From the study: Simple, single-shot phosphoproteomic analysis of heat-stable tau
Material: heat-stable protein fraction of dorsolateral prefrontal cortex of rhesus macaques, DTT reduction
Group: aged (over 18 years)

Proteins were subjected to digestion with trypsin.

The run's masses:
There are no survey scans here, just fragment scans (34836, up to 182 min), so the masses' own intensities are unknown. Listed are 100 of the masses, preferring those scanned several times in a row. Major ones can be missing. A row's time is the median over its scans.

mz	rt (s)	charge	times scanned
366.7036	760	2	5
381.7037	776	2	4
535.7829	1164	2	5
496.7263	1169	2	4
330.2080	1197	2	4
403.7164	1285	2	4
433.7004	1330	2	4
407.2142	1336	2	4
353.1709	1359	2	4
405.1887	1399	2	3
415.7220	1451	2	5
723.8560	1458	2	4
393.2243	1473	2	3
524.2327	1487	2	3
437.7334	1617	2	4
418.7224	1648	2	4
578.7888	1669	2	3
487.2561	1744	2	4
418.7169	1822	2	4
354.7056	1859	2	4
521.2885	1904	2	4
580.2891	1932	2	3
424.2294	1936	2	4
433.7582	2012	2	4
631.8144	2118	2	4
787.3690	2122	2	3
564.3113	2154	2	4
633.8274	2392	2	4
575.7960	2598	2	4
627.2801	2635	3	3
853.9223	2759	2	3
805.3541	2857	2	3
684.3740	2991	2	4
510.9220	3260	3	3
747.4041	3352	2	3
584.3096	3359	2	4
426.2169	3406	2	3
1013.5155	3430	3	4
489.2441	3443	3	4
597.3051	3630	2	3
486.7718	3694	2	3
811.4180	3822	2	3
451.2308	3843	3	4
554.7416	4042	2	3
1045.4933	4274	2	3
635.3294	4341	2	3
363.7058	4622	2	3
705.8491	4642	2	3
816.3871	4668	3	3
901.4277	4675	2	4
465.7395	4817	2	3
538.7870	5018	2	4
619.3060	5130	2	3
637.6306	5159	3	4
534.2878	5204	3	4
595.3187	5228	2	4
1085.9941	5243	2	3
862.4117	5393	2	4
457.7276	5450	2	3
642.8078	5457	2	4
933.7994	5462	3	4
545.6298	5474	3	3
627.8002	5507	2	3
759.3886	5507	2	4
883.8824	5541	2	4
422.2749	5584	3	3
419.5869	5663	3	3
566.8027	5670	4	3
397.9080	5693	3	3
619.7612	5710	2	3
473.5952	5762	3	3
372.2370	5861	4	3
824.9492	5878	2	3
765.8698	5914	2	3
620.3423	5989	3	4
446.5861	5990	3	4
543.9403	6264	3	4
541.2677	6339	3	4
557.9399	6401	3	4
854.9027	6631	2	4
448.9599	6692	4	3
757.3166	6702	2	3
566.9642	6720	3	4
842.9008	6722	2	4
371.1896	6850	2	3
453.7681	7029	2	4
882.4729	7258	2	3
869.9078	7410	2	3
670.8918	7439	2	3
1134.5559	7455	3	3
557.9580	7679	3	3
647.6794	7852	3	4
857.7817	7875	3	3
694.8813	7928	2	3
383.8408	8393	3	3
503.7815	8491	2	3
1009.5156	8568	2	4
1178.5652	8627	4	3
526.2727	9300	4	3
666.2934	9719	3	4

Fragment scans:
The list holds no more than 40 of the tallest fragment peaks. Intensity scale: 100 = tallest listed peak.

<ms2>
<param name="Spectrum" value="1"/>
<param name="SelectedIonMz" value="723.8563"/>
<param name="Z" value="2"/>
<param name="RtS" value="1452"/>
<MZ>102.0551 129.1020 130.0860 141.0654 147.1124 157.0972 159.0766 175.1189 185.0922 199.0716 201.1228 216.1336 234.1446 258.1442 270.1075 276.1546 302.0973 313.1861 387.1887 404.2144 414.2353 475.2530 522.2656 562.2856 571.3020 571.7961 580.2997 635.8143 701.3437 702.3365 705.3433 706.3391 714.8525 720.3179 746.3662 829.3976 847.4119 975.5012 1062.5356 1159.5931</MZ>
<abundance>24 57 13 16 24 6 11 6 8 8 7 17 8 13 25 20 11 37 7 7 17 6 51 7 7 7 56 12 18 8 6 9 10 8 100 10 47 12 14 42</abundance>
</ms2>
Ions assigned:
102.0551: Imm-E
129.1020: y1-H2O
130.0860: y1-NH3
141.0654: b2-H2O
147.1124: y1
157.0972: PS-CO internal
159.0766: b2
185.0922: PS internal
216.1336: SK internal
258.1442: y2-H2O
270.1075: b3-H2O
276.1546: y2
313.1861: PSK internal
387.1887: y3-NH3
404.2144: y3
414.2353: PSKT internal
475.2530: y4
562.2856: y5
580.2997: y11^2
635.8143: y12-H2O^2
701.3437: b7
714.8525: prec-H2O^2
746.3662: y7
829.3976: y8-H2O
847.4119: y8
975.5012: y9
1062.5356: y10
1159.5931: y11
Best candidate: ASEPSKTPSSAQEK
Probability: 0.99
Competing matches: none in contention
Source protein: Bassoon presynaptic cytomatrix protein (BSN, F7G7A7)

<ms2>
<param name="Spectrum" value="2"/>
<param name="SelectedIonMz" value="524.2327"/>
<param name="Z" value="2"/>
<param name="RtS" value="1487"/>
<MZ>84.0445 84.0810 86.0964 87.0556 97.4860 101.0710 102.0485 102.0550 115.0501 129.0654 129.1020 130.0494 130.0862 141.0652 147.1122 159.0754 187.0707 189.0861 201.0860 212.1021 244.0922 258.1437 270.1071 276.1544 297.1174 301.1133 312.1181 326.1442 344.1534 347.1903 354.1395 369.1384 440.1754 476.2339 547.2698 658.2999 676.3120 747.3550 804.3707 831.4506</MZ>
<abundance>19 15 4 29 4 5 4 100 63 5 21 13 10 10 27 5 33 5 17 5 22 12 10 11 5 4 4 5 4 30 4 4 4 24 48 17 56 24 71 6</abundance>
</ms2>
Ions assigned:
84.0445: Imm-E-H2O
84.0810: Imm-K-NH3
87.0556: a2
101.0710: GA-CO internal
102.0550: Imm-E
115.0501: b2
129.0654: GA internal
129.1020: y1-H2O
130.0862: y1-NH3
147.1122: y1
159.0754: GE-CO internal
187.0707: GE internal
201.0860: AE internal
244.0922: b3
258.1437: y2-H2O
276.1544: y2
301.1133: b4
347.1903: y3
354.1395: b5-H2O
476.2339: y4
547.2698: y5
658.2999: y6-H2O
676.3120: y6
747.3550: y7
804.3707: y8
Best candidate: GGEGAEAEAEK
Probability: 0.99
Competing matches: none in contention
Source protein: Metallothionein (MT3, F7C8V1)

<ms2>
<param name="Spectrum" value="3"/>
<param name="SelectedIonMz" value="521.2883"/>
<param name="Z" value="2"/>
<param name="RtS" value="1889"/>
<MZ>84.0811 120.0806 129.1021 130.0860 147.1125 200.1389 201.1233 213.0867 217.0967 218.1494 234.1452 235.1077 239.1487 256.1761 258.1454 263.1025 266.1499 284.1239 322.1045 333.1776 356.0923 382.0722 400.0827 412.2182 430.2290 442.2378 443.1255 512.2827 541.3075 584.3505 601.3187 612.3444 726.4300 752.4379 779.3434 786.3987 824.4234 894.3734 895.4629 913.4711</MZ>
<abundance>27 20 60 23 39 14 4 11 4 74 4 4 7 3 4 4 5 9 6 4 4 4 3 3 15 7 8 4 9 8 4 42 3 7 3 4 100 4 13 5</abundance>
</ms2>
Ions assigned:
84.0811: Imm-K-NH3
129.1021: y1-H2O
130.0860: y1-NH3
147.1125: y1
200.1389: y2-H2O
201.1233: y2-NH3
213.0867: PD internal
218.1494: y2
239.1487: b2-NH3
256.1761: b2
284.1239: APD internal
333.1776: y3
412.2182: y4-H2O
430.2290: y4
442.2378: b4
512.2827: prec-H2O^2
541.3075: b5
584.3505: a6
612.3444: b6
786.3987: y8
824.4234: b8
895.4629: b9
Best candidate: VRGEVAPDAK
Probability: 0.99
Competing matches: none in contention
Source protein: Galectin (LGALS1, B6CBS7)

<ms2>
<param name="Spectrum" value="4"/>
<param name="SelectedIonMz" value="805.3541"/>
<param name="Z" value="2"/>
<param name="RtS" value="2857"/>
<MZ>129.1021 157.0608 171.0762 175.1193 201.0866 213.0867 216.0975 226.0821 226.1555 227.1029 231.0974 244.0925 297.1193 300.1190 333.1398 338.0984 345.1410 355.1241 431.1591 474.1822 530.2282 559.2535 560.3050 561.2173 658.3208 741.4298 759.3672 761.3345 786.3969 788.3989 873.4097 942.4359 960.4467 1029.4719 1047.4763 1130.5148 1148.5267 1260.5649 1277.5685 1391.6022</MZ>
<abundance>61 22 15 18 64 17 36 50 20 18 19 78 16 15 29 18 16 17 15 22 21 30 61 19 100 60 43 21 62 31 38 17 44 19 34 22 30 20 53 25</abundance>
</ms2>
Ions assigned:
201.0866: y2-H2O
213.0867: PD internal
216.0975: TN internal
226.0821: EN-H2O internal
226.1555: b2
231.0974: TE internal
244.0925: EN internal
300.1190: PDS internal
333.1398: y3
345.1410: TEN internal
431.1591: PDSM internal
474.1822: TENE internal
530.2282: PDSMV internal
559.2535: b5
658.3208: b6
759.3672: b7
873.4097: b8
942.4359: b9-H2O
960.4467: b9
1029.4719: b10-H2O
1047.4763: b10
1130.5148: b11-H2O
1148.5267: b11
1277.5685: b12
1391.6022: b13
Best candidate: KPDSMVTNSSTENEA
Probability: 0.99
Competing matches: none in contention
Source protein: Dynein light intermediate chain (EGK_12863, G7NPX9)

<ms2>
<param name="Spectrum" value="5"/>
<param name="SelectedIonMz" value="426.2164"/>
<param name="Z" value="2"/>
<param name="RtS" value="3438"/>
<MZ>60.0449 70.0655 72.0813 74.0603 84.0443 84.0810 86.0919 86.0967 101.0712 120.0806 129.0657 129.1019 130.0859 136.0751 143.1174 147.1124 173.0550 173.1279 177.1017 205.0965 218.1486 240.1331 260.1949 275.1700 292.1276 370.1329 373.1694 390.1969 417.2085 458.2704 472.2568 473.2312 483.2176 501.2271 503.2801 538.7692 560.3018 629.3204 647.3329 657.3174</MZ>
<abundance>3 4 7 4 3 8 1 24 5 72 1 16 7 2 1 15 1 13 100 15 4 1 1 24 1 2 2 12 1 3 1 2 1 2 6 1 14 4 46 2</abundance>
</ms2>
Ions assigned:
60.0449: Imm-S
84.0810: Imm-K-NH3
86.0967: Imm-L/I
101.0712: GA-CO internal
120.0806: Imm-F
129.0657: GA internal
129.1019: y1-H2O
130.0859: y1-NH3
147.1124: y1
173.0550: DG internal
177.1017: a2
205.0965: b2
218.1486: y2
275.1700: y3
292.1276: b3
373.1694: y4-NH3
390.1969: y4
417.2085: prec-H2O^2
503.2801: y5
560.3018: y6
629.3204: y7-H2O
647.3329: y7
Best candidate: GFSGLDGAK
Probability: 0.99
Competing matches: none in contention
Source protein: Collagen alpha-1(I) chain preproprotein (COL1A1, F7BJV7)

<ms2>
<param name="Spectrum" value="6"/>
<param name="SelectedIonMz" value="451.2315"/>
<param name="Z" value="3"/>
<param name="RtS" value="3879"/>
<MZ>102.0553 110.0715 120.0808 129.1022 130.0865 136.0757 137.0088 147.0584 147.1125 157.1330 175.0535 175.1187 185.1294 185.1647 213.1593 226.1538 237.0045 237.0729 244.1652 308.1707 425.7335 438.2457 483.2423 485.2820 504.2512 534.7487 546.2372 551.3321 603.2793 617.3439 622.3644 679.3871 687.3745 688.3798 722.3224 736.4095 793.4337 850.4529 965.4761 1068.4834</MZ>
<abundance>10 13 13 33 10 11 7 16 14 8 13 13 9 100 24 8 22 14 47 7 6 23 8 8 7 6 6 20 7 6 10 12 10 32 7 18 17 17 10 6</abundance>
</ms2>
Ions assigned:
110.0715: Imm-H
129.1022: y1-H2O
130.0865: y1-NH3
147.0584: AC-CO internal
147.1125: y1
157.1330: IA-CO internal
175.0535: AC internal
185.1294: IA internal
185.1647: a2
213.1593: b2
226.1538: y2-H2O
244.1652: y2
308.1707: LGH internal
425.7335: y10^2
438.2457: y4
483.2423: y11^2
534.7487: y12^2
551.3321: y5
622.3644: y6
679.3871: y7
736.4095: y8
793.4337: y9
850.4529: y10
965.4761: y11
1068.4834: y12
Best candidate: VIACDGGGGALGHPK
Probability: 0.99
Competing matches: none in contention
Source protein: NADH dehydrogenase [ubiquinone] iron-sulfur protein 6, mitochondrial (EGK_16330, A0A8J8XJQ3)

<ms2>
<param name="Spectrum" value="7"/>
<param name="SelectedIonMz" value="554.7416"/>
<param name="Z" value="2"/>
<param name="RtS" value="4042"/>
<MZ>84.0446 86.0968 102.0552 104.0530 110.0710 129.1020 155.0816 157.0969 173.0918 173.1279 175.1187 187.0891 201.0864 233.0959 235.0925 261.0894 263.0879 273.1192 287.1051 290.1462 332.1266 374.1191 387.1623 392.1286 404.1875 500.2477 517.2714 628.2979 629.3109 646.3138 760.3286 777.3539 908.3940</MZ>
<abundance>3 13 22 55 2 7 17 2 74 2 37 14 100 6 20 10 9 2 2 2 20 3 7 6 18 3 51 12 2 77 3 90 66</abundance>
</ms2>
Ions assigned:
84.0446: Imm-E-H2O
86.0968: Imm-L/I
102.0552: Imm-E
104.0530: Imm-M
173.0918: a2
175.1187: y1
201.0864: b2
233.0959: EM-CO internal
235.0925: MM-CO internal
261.0894: EM internal
263.0879: MM internal
273.1192: y2-NH3
290.1462: y2
332.1266: b3
374.1191: EMM-H2O internal
387.1623: y3-NH3
392.1286: EMM internal
404.1875: y3
500.2477: y4-NH3
517.2714: y4
628.2979: y5-H2O
646.3138: y5
760.3286: y6-NH3
777.3539: y6
908.3940: y7
Best candidate: AEMMELNDR
Probability: 0.99
Competing matches: none in contention
Source protein: Glial fibrillary acidic protein (GFAP, I2CYJ9)

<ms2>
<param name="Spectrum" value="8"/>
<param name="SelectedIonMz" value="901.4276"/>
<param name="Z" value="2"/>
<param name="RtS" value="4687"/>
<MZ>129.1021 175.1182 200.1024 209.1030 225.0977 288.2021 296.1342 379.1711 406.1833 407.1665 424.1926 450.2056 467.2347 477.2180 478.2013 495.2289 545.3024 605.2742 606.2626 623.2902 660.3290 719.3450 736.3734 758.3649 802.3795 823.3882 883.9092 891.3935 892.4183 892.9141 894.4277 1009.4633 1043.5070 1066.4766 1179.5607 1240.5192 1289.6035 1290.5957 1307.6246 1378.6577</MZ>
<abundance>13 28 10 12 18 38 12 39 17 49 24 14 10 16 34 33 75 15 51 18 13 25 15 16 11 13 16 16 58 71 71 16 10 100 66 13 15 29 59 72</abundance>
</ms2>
Ions assigned:
175.1182: y1
200.1024: b2
209.1030: HA internal
225.0977: SH internal
288.2021: y2
296.1342: ASH internal
406.1833: b4-H2O
407.1665: b4-NH3
424.1926: b4
467.2347: a5
477.2180: b5-H2O
478.2013: b5-NH3
495.2289: b5
545.3024: y4
605.2742: b6-H2O
606.2626: b6-NH3
623.2902: b6
660.3290: y5
719.3450: b7-NH3
736.3734: b7
758.3649: y13^2
823.3882: y6
891.3935: b9-NH3
892.4183: prec-H2O^2
892.9141: prec-NH3^2
894.4277: y7
1009.4633: y8
1066.4766: y9
1179.5607: y10
1240.5192: b12-NH3
1289.6035: y11-H2O
1290.5957: y11-NH3
1307.6246: y11
1378.6577: y12
Best candidate: QASHAQLGDAYDQEIR
Probability: 0.99
Competing matches: none in contention
Source protein: Neurofilament medium polypeptide (NEFM, F6XT64)

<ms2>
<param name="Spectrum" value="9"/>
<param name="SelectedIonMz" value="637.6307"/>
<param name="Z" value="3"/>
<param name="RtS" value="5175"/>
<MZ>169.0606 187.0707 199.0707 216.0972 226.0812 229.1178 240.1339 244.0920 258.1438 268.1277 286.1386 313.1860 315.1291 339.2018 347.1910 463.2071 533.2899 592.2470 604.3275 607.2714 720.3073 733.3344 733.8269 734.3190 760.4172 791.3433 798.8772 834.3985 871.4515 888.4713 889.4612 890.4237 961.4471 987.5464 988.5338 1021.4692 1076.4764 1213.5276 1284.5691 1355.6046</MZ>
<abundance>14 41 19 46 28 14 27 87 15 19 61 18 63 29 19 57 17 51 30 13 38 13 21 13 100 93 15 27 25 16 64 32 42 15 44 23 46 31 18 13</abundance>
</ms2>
Ions assigned:
187.0707: DA internal
216.0972: a2
226.0812: b2-H2O
244.0920: b2
286.1386: DAV internal
313.1860: AIQ internal
315.1291: b3
463.2071: y4
592.2470: y5
607.2714: y11^2
720.3073: y6
733.3344: y14-H2O^2
733.8269: y14-NH3^2
791.3433: y7
798.8772: y15^2
834.3985: y16^2
961.4471: y9
1021.4692: b10
1076.4764: y10
1213.5276: y11
1284.5691: y12
1355.6046: y13
Best candidate: NEAIQAAHDAVAQEGQCR
Probability: 0.99
Competing matches: none in contention
Source protein: Ubiquitin carboxyl-terminal hydrolase (UCHL1, A0A1D5RBB0)

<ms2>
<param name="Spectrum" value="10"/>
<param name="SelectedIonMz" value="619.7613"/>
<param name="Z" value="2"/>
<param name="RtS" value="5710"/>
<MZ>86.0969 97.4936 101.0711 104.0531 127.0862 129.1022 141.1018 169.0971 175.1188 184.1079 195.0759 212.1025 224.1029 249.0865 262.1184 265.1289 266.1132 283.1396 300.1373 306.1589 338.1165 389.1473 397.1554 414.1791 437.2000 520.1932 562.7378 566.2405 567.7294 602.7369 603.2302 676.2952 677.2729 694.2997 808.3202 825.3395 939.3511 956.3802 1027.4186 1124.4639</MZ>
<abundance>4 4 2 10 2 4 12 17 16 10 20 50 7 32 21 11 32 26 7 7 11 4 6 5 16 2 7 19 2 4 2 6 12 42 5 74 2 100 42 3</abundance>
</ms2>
Ions assigned:
101.0711: Imm-Q
104.0531: Imm-M
141.1018: PA-CO internal
169.0971: PA internal
175.1188: y1
184.1079: a2
195.0759: b2-NH3
212.1025: b2
265.1289: b3-H2O
266.1132: b3-NH3
283.1396: b3
300.1373: PAM internal
306.1589: y2
389.1473: MQE internal
397.1554: b4-NH3
414.1791: b4
437.2000: y3
562.7378: y9^2
566.2405: y4
676.2952: y5-H2O
677.2729: y5-NH3
694.2997: y5
808.3202: y6-NH3
825.3395: y6
939.3511: y7-NH3
956.3802: y7
1027.4186: y8
1124.4639: y9
Best candidate: NPAMMQEMMR
Probability: 0.99
Competing matches: none in contention
Source protein: Ubiquilin-2 (UBQLN2, F6TBT9)

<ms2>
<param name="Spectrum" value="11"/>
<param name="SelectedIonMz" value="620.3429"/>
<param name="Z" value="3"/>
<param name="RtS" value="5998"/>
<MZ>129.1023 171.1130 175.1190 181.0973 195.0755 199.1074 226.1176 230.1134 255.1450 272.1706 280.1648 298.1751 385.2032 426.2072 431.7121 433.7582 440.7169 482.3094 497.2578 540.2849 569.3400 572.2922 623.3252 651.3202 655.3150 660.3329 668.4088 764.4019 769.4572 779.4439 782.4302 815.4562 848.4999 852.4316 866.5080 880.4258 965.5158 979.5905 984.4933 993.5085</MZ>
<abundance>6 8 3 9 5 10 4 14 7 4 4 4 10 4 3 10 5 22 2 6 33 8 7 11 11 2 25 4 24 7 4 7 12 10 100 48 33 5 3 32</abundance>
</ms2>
Ions assigned:
171.1130: PT-CO internal
175.1190: y1
181.0973: PT-H2O internal
199.1074: PT internal
226.1176: PQ internal
230.1134: b2
255.1450: y2-NH3
272.1706: y2
280.1648: PTV-H2O internal
298.1751: PTV internal
426.2072: GPRD internal
431.7121: b8-H2O^2
433.7582: y8^2
440.7169: b8^2
482.3094: y4
497.2578: b9^2
540.2849: b5
569.3400: y5
655.3150: b6
668.4088: y6
769.4572: y7
815.4562: y15^2
848.4999: y8-H2O
852.4316: a8
866.5080: y8
880.4258: b8
965.5158: a9
979.5905: y9
993.5085: b9
Best candidate: TQGPRDPQLPTVSPLPR
Probability: 0.99
Competing matches: none in contention
Source protein: Microtubule associated protein 6 (MAP6, A0A5F8AFI8)

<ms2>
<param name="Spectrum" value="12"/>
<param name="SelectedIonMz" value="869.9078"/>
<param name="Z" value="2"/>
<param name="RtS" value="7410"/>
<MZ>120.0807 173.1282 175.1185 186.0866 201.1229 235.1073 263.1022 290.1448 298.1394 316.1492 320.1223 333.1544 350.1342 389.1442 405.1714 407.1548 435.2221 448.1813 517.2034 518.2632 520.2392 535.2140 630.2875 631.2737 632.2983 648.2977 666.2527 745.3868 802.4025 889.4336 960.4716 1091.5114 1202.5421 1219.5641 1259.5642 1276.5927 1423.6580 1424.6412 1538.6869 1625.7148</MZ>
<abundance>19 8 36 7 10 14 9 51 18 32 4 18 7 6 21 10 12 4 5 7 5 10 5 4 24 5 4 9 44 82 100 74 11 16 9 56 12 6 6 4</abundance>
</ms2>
Ions assigned:
120.0807: Imm-F
173.1282: a2
175.1185: y1
186.0866: GQ internal
201.1229: b2
235.1073: DF-CO internal
263.1022: DF internal
290.1448: y2
298.1394: b3-H2O
316.1492: b3
320.1223: DFG internal
333.1544: FGQ internal
350.1342: SDF internal
405.1714: y3
407.1548: SDFG internal
448.1813: DFGQ internal
520.2392: b5
630.2875: b6-H2O
631.2737: b6-NH3
632.2983: y5
648.2977: b6
745.3868: y6
802.4025: y7
889.4336: y8
960.4716: y9
1091.5114: y10
1202.5421: y11-NH3
1219.5641: y11
1259.5642: y12-NH3
1276.5927: y12
1423.6580: y13
1538.6869: y14
1625.7148: y15
Best candidate: ISDFGQMASGLNIDDR
Probability: 0.99
Competing matches: none in contention
Source protein: Microtubule-associated protein (EGK_04746, G7N8T0)

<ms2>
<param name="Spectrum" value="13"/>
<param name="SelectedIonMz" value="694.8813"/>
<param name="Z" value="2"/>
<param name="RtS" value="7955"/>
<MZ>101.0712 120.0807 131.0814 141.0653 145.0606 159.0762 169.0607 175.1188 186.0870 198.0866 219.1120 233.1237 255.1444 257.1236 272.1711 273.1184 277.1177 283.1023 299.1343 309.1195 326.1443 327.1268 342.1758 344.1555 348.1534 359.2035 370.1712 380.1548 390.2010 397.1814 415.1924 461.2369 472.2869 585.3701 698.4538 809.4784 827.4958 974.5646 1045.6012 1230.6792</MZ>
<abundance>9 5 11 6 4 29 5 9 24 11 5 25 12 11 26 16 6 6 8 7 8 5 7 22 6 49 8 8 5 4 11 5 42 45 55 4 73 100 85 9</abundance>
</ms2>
Ions assigned:
101.0712: Imm-Q
120.0807: Imm-F
131.0814: a2
141.0653: b2-H2O
145.0606: SG internal
159.0762: b2
175.1188: y1
186.0870: GQ internal
198.0866: b3-H2O
219.1120: AF internal
255.1444: y2-NH3
257.1236: GQA internal
272.1711: y2
273.1184: SGQ internal
277.1177: FE internal
326.1443: b4-H2O
327.1268: b4-NH3
342.1758: y3-NH3
344.1555: b4
348.1534: AFE internal
359.2035: y3
390.2010: FEL internal
397.1814: b5-H2O
415.1924: b5
461.2369: AFEL internal
472.2869: y4
585.3701: y5
698.4538: y6
809.4784: y7-H2O
827.4958: y7
974.5646: y8
1045.6012: y9
1230.6792: y11
Best candidate: ASGQAFELILSPR
Probability: 0.99
Competing matches: none in contention
Source protein: Stathmin (EGK_00403, G7MHQ3)

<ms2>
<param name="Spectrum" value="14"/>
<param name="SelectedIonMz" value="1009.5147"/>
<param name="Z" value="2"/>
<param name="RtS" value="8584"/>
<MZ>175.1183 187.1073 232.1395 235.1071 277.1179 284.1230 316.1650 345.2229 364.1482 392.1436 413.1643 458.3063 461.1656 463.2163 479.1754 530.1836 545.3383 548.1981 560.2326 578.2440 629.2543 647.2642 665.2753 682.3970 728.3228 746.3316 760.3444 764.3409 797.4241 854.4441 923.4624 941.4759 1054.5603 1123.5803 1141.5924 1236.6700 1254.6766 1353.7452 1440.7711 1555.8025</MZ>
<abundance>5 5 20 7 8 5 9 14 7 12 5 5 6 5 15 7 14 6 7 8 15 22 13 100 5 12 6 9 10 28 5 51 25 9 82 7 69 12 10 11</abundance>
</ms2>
Ions assigned:
175.1183: y1
187.1073: b2
232.1395: y2
235.1071: SF internal
277.1179: FE internal
316.1650: b3-H2O
345.2229: y3
364.1482: SFE internal
392.1436: FED internal
458.3063: y4
463.2163: b4
479.1754: SFED internal
545.3383: y5
560.2326: b5-H2O
578.2440: b5
647.2642: b6-H2O
665.2753: b6
682.3970: y6
746.3316: b7-H2O
764.3409: b7
797.4241: y7
854.4441: y8
923.4624: y9-H2O
941.4759: y9
1054.5603: y10
1123.5803: y11-H2O
1141.5924: y11
1236.6700: y12-H2O
1254.6766: y12
1353.7452: y13
1440.7711: y14
1555.8025: y15
Best candidate: VSFEDSVISLSGDHSIIGR
Probability: 0.99
Competing matches: none in contention
Source protein: Superoxide dismutase [Cu-Zn] (SOD1, Q8HXQ0)

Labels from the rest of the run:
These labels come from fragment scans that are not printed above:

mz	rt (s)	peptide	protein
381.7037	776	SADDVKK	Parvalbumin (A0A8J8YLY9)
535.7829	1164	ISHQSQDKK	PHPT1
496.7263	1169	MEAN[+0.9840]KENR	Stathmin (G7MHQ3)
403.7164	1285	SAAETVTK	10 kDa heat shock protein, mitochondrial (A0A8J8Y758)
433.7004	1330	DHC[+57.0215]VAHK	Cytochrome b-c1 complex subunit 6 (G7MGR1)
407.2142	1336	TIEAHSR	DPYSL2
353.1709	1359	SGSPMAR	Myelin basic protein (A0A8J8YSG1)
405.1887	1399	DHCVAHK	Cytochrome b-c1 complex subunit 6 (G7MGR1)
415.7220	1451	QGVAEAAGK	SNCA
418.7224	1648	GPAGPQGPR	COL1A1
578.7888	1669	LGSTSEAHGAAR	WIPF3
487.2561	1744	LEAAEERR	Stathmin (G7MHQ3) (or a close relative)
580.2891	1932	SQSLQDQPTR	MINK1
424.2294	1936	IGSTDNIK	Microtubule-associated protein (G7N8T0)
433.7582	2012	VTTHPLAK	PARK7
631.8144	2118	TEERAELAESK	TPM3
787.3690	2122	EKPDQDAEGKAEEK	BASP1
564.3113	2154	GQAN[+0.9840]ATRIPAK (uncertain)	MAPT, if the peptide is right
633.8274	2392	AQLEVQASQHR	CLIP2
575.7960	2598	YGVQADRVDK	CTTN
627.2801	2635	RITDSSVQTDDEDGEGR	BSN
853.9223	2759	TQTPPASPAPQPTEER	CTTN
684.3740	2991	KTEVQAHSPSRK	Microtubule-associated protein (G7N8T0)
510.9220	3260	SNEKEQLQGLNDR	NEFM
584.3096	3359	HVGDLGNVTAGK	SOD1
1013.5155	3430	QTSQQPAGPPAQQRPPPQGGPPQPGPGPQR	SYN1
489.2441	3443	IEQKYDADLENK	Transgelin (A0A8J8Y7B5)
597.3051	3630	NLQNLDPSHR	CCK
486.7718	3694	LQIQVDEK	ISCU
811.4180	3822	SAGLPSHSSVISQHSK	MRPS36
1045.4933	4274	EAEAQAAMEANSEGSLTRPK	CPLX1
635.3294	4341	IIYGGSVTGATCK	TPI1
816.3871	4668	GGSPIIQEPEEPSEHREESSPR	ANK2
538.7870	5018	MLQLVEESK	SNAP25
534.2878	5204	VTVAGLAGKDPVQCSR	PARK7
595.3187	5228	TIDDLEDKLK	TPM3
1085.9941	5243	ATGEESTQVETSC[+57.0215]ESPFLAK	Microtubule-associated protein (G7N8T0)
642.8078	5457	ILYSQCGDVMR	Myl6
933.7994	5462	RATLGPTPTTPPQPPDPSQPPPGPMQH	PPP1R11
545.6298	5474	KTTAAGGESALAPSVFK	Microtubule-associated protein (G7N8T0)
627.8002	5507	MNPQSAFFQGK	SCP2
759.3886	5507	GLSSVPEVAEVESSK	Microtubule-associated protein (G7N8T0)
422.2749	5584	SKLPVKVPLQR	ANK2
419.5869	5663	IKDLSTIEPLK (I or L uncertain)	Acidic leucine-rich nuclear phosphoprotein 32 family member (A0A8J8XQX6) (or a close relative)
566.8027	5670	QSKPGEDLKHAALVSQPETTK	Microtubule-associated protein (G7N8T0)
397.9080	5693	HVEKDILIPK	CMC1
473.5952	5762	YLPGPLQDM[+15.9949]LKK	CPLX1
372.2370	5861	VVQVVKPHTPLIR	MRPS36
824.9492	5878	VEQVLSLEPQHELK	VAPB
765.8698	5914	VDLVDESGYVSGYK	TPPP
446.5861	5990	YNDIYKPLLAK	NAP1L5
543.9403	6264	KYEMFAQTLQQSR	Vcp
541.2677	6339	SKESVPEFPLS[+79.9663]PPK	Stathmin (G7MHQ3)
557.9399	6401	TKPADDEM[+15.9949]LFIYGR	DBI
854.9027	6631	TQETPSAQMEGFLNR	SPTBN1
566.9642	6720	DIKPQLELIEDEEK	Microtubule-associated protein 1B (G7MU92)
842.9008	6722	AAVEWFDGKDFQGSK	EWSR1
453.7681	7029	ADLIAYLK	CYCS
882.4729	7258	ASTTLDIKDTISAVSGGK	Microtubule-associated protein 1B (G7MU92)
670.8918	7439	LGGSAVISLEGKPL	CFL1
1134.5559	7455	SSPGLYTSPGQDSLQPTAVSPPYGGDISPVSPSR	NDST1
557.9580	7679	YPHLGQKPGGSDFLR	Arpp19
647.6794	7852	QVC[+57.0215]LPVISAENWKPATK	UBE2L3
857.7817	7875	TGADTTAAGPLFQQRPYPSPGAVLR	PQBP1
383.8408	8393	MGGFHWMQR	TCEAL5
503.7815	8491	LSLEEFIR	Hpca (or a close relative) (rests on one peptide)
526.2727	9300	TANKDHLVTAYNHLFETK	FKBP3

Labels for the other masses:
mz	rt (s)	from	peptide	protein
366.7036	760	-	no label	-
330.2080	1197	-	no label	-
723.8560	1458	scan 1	ASEPSKTPSSAQEK	BSN
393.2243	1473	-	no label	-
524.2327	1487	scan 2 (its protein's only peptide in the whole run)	GGEGAEAEAEK	MT3 (rests on one peptide)
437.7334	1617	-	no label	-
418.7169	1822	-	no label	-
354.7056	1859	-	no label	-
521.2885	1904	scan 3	VRGEVAPDAK	LGALS1
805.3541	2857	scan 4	KPDSMVTNSSTENEA	Dynein light intermediate chain (G7NPX9)
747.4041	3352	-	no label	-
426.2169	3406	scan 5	GFSGLDGAK	COL1A1
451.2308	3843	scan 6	VIACDGGGGALGHPK	NADH dehydrogenase [ubiquinone] iron-sulfur protein 6, mitochondrial (A0A8J8XJQ3)
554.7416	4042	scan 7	AEMMELNDR	GFAP
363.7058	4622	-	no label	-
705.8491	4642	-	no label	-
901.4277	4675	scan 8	QASHAQLGDAYDQEIR	NEFM
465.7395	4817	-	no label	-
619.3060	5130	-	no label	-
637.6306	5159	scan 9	NEAIQAAHDAVAQEGQCR	UCHL1
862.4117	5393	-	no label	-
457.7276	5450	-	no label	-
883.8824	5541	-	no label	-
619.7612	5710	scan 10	NPAMMQEMMR	UBQLN2
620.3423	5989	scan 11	TQGPRDPQLPTVSPLPR	MAP6
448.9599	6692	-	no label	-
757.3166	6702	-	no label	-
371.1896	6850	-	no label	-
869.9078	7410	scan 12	ISDFGQMASGLNIDDR	Microtubule-associated protein (G7N8T0)
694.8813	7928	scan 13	ASGQAFELILSPR	Stathmin (G7MHQ3)
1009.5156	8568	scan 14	VSFEDSVISLSGDHSIIGR	SOD1
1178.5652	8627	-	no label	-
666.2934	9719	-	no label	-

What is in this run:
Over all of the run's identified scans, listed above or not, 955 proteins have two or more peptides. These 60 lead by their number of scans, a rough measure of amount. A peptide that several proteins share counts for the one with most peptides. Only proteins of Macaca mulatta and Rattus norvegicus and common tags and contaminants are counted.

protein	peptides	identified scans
Microtubule-associated protein (EGK_04746, G7N8T0)	168	1243
Calmodulin-1 (Calm1, P0DP29, Rattus norvegicus)	27	590
Microtubule associated protein 1A (EGK_17426, G7MX09)	127	544
Synaptosomal-associated protein 25 (SNAP25, P60877)	39	456
Microtubule-associated protein tau (MAPT, P57786)	46	431
Microtubule-associated protein 1B (EGK_16567, G7MU92)	103	429
Bassoon presynaptic cytomatrix protein (BSN, F7G7A7)	136	416
Neuromodulin (EGK_11312, G7MKD0)	32	311
Tropomyosin alpha-3 chain isoform 4 (TPM3, H9EN02)	46	272
Ankyrin 2 (ANK2, F7H4E8)	115	271
ATPase inhibitor, mitochondrial (ATP5IF1, F6ZXX7)	7	265
AHNAK nucleoprotein (AHNAK, F6S2X3)	144	250
Glial fibrillary acidic protein (GFAP, I2CYJ9)	52	234
Stathmin (EGK_00403, G7MHQ3)	24	222
Hemoglobin subunit beta (HBB, P02026)	15	218
Protein kinase C and casein kinase substrate in neurons protein 1 (PACSIN1, G7MRS0)	47	212
Beta-synuclein (EGK_17180, A0A8J8Y699)	20	211
Neurofilament medium polypeptide (NEFM, F6XT64)	62	202
Superoxide dismutase [Cu-Zn] (SOD1, Q8HXQ0)	15	190
Microtubule associated protein 6 (MAP6, A0A5F8AFI8)	55	181
Stress-induced-phosphoprotein 1 (STIP1, H9FP55)	53	180
Spectrin alpha chain, non-erythrocytic 1 (SPTAN1, H9EN73)	75	157
Alpha-synuclein (SNCA, P61143)	10	155
N-deacetylase and N-sulfotransferase 1 (NDST1, F6PL92)	34	152
Peptidyl-prolyl cis-trans isomerase A (PPIA, P62940)	16	137
Brain abundant membrane attached signal protein 1 (BASP1, H9ERL9)	25	135
Src substrate cortactin (CTTN, A0A1D5RDP4)	40	126
Paralemmin-1 (PALM, A0A1D5QN16)	26	120
A-kinase anchor protein 12 isoform 1 (AKAP12, H9G276)	56	119
Collagen alpha-1(I) chain preproprotein (COL1A1, F7BJV7)	38	119
Reticulon (RTN4, F6UZQ6)	40	118
Acyl-CoA-binding protein (DBI, A0A1D5QGH2)	13	118
Early endosome antigen 1 (EEA1, A0A5F7ZEM7)	55	117
Triosephosphate isomerase (TPI1, P15426)	21	116
Microtubule-associated protein (MAP4, F7BEU8)	51	114
Vimentin (VIM, G7N1N6)	36	114
Ubiquitin carboxyl-terminal hydrolase (UCHL1, A0A1D5RBB0)	18	114
Gamma-synuclein (EGK_19662, A0A8J8XDQ0)	15	114
10 kDa heat shock protein, mitochondrial (EGK_03243, A0A8J8Y758)	16	102
G protein regulated inducer of neurite outgrowth 1 (GPRIN1, F6Z5B6)	52	101
Complexin-1 (CPLX1, H9FP10)	12	97
Spectrin beta chain (SPTBN1, I0FIZ4)	44	96
Thymosin beta-4 (Tmsb4x, P62329, Rattus norvegicus)	10	95
Far upstream element-binding protein 2 (KHSRP, F7G3Z1)	35	92
Clathrin light chain (CLTB, H9FPR6)	18	92
Cytochrome c oxidase subunit 5B, mitochondrial (LOC707227, A0A5F8A157)	12	92
Tropomyosin 1 (TPM1, F7GV63)	21	91
Plectin (PLEC, F7ABN9)	58	89
Drebrin (DBN1, F6WFH5)	25	85
Dematin (DMTN, I0FPW9)	24	85
High mobility group protein B1 (HMGB1, F6Y7C3)	13	85
4.1B (EGK_09544, A0A8J8YRG2)	31	84
Transgelin (EGK_11281, A0A8J8Y7B5)	18	84
Cofilin 1 (CFL1, A0A1D5RAM4)	16	84
Alpha-endosulfine (ENSA, A0A1D5QWW1)	17	83
Myelin basic protein (EGK_09789, A0A8J8YSG1)	11	82
Collagen alpha-2(I) chain (COL1A2, H9Z2D1)	28	79
Synapsin-1 (SYN1, H9EU66)	16	77
Tubulin beta chain (TUBB, P69895) (or a close relative)	15	77
Heterogeneous nuclear ribonucleoproteins A2/B1 (EGK_13841, G7MLM6)	19	76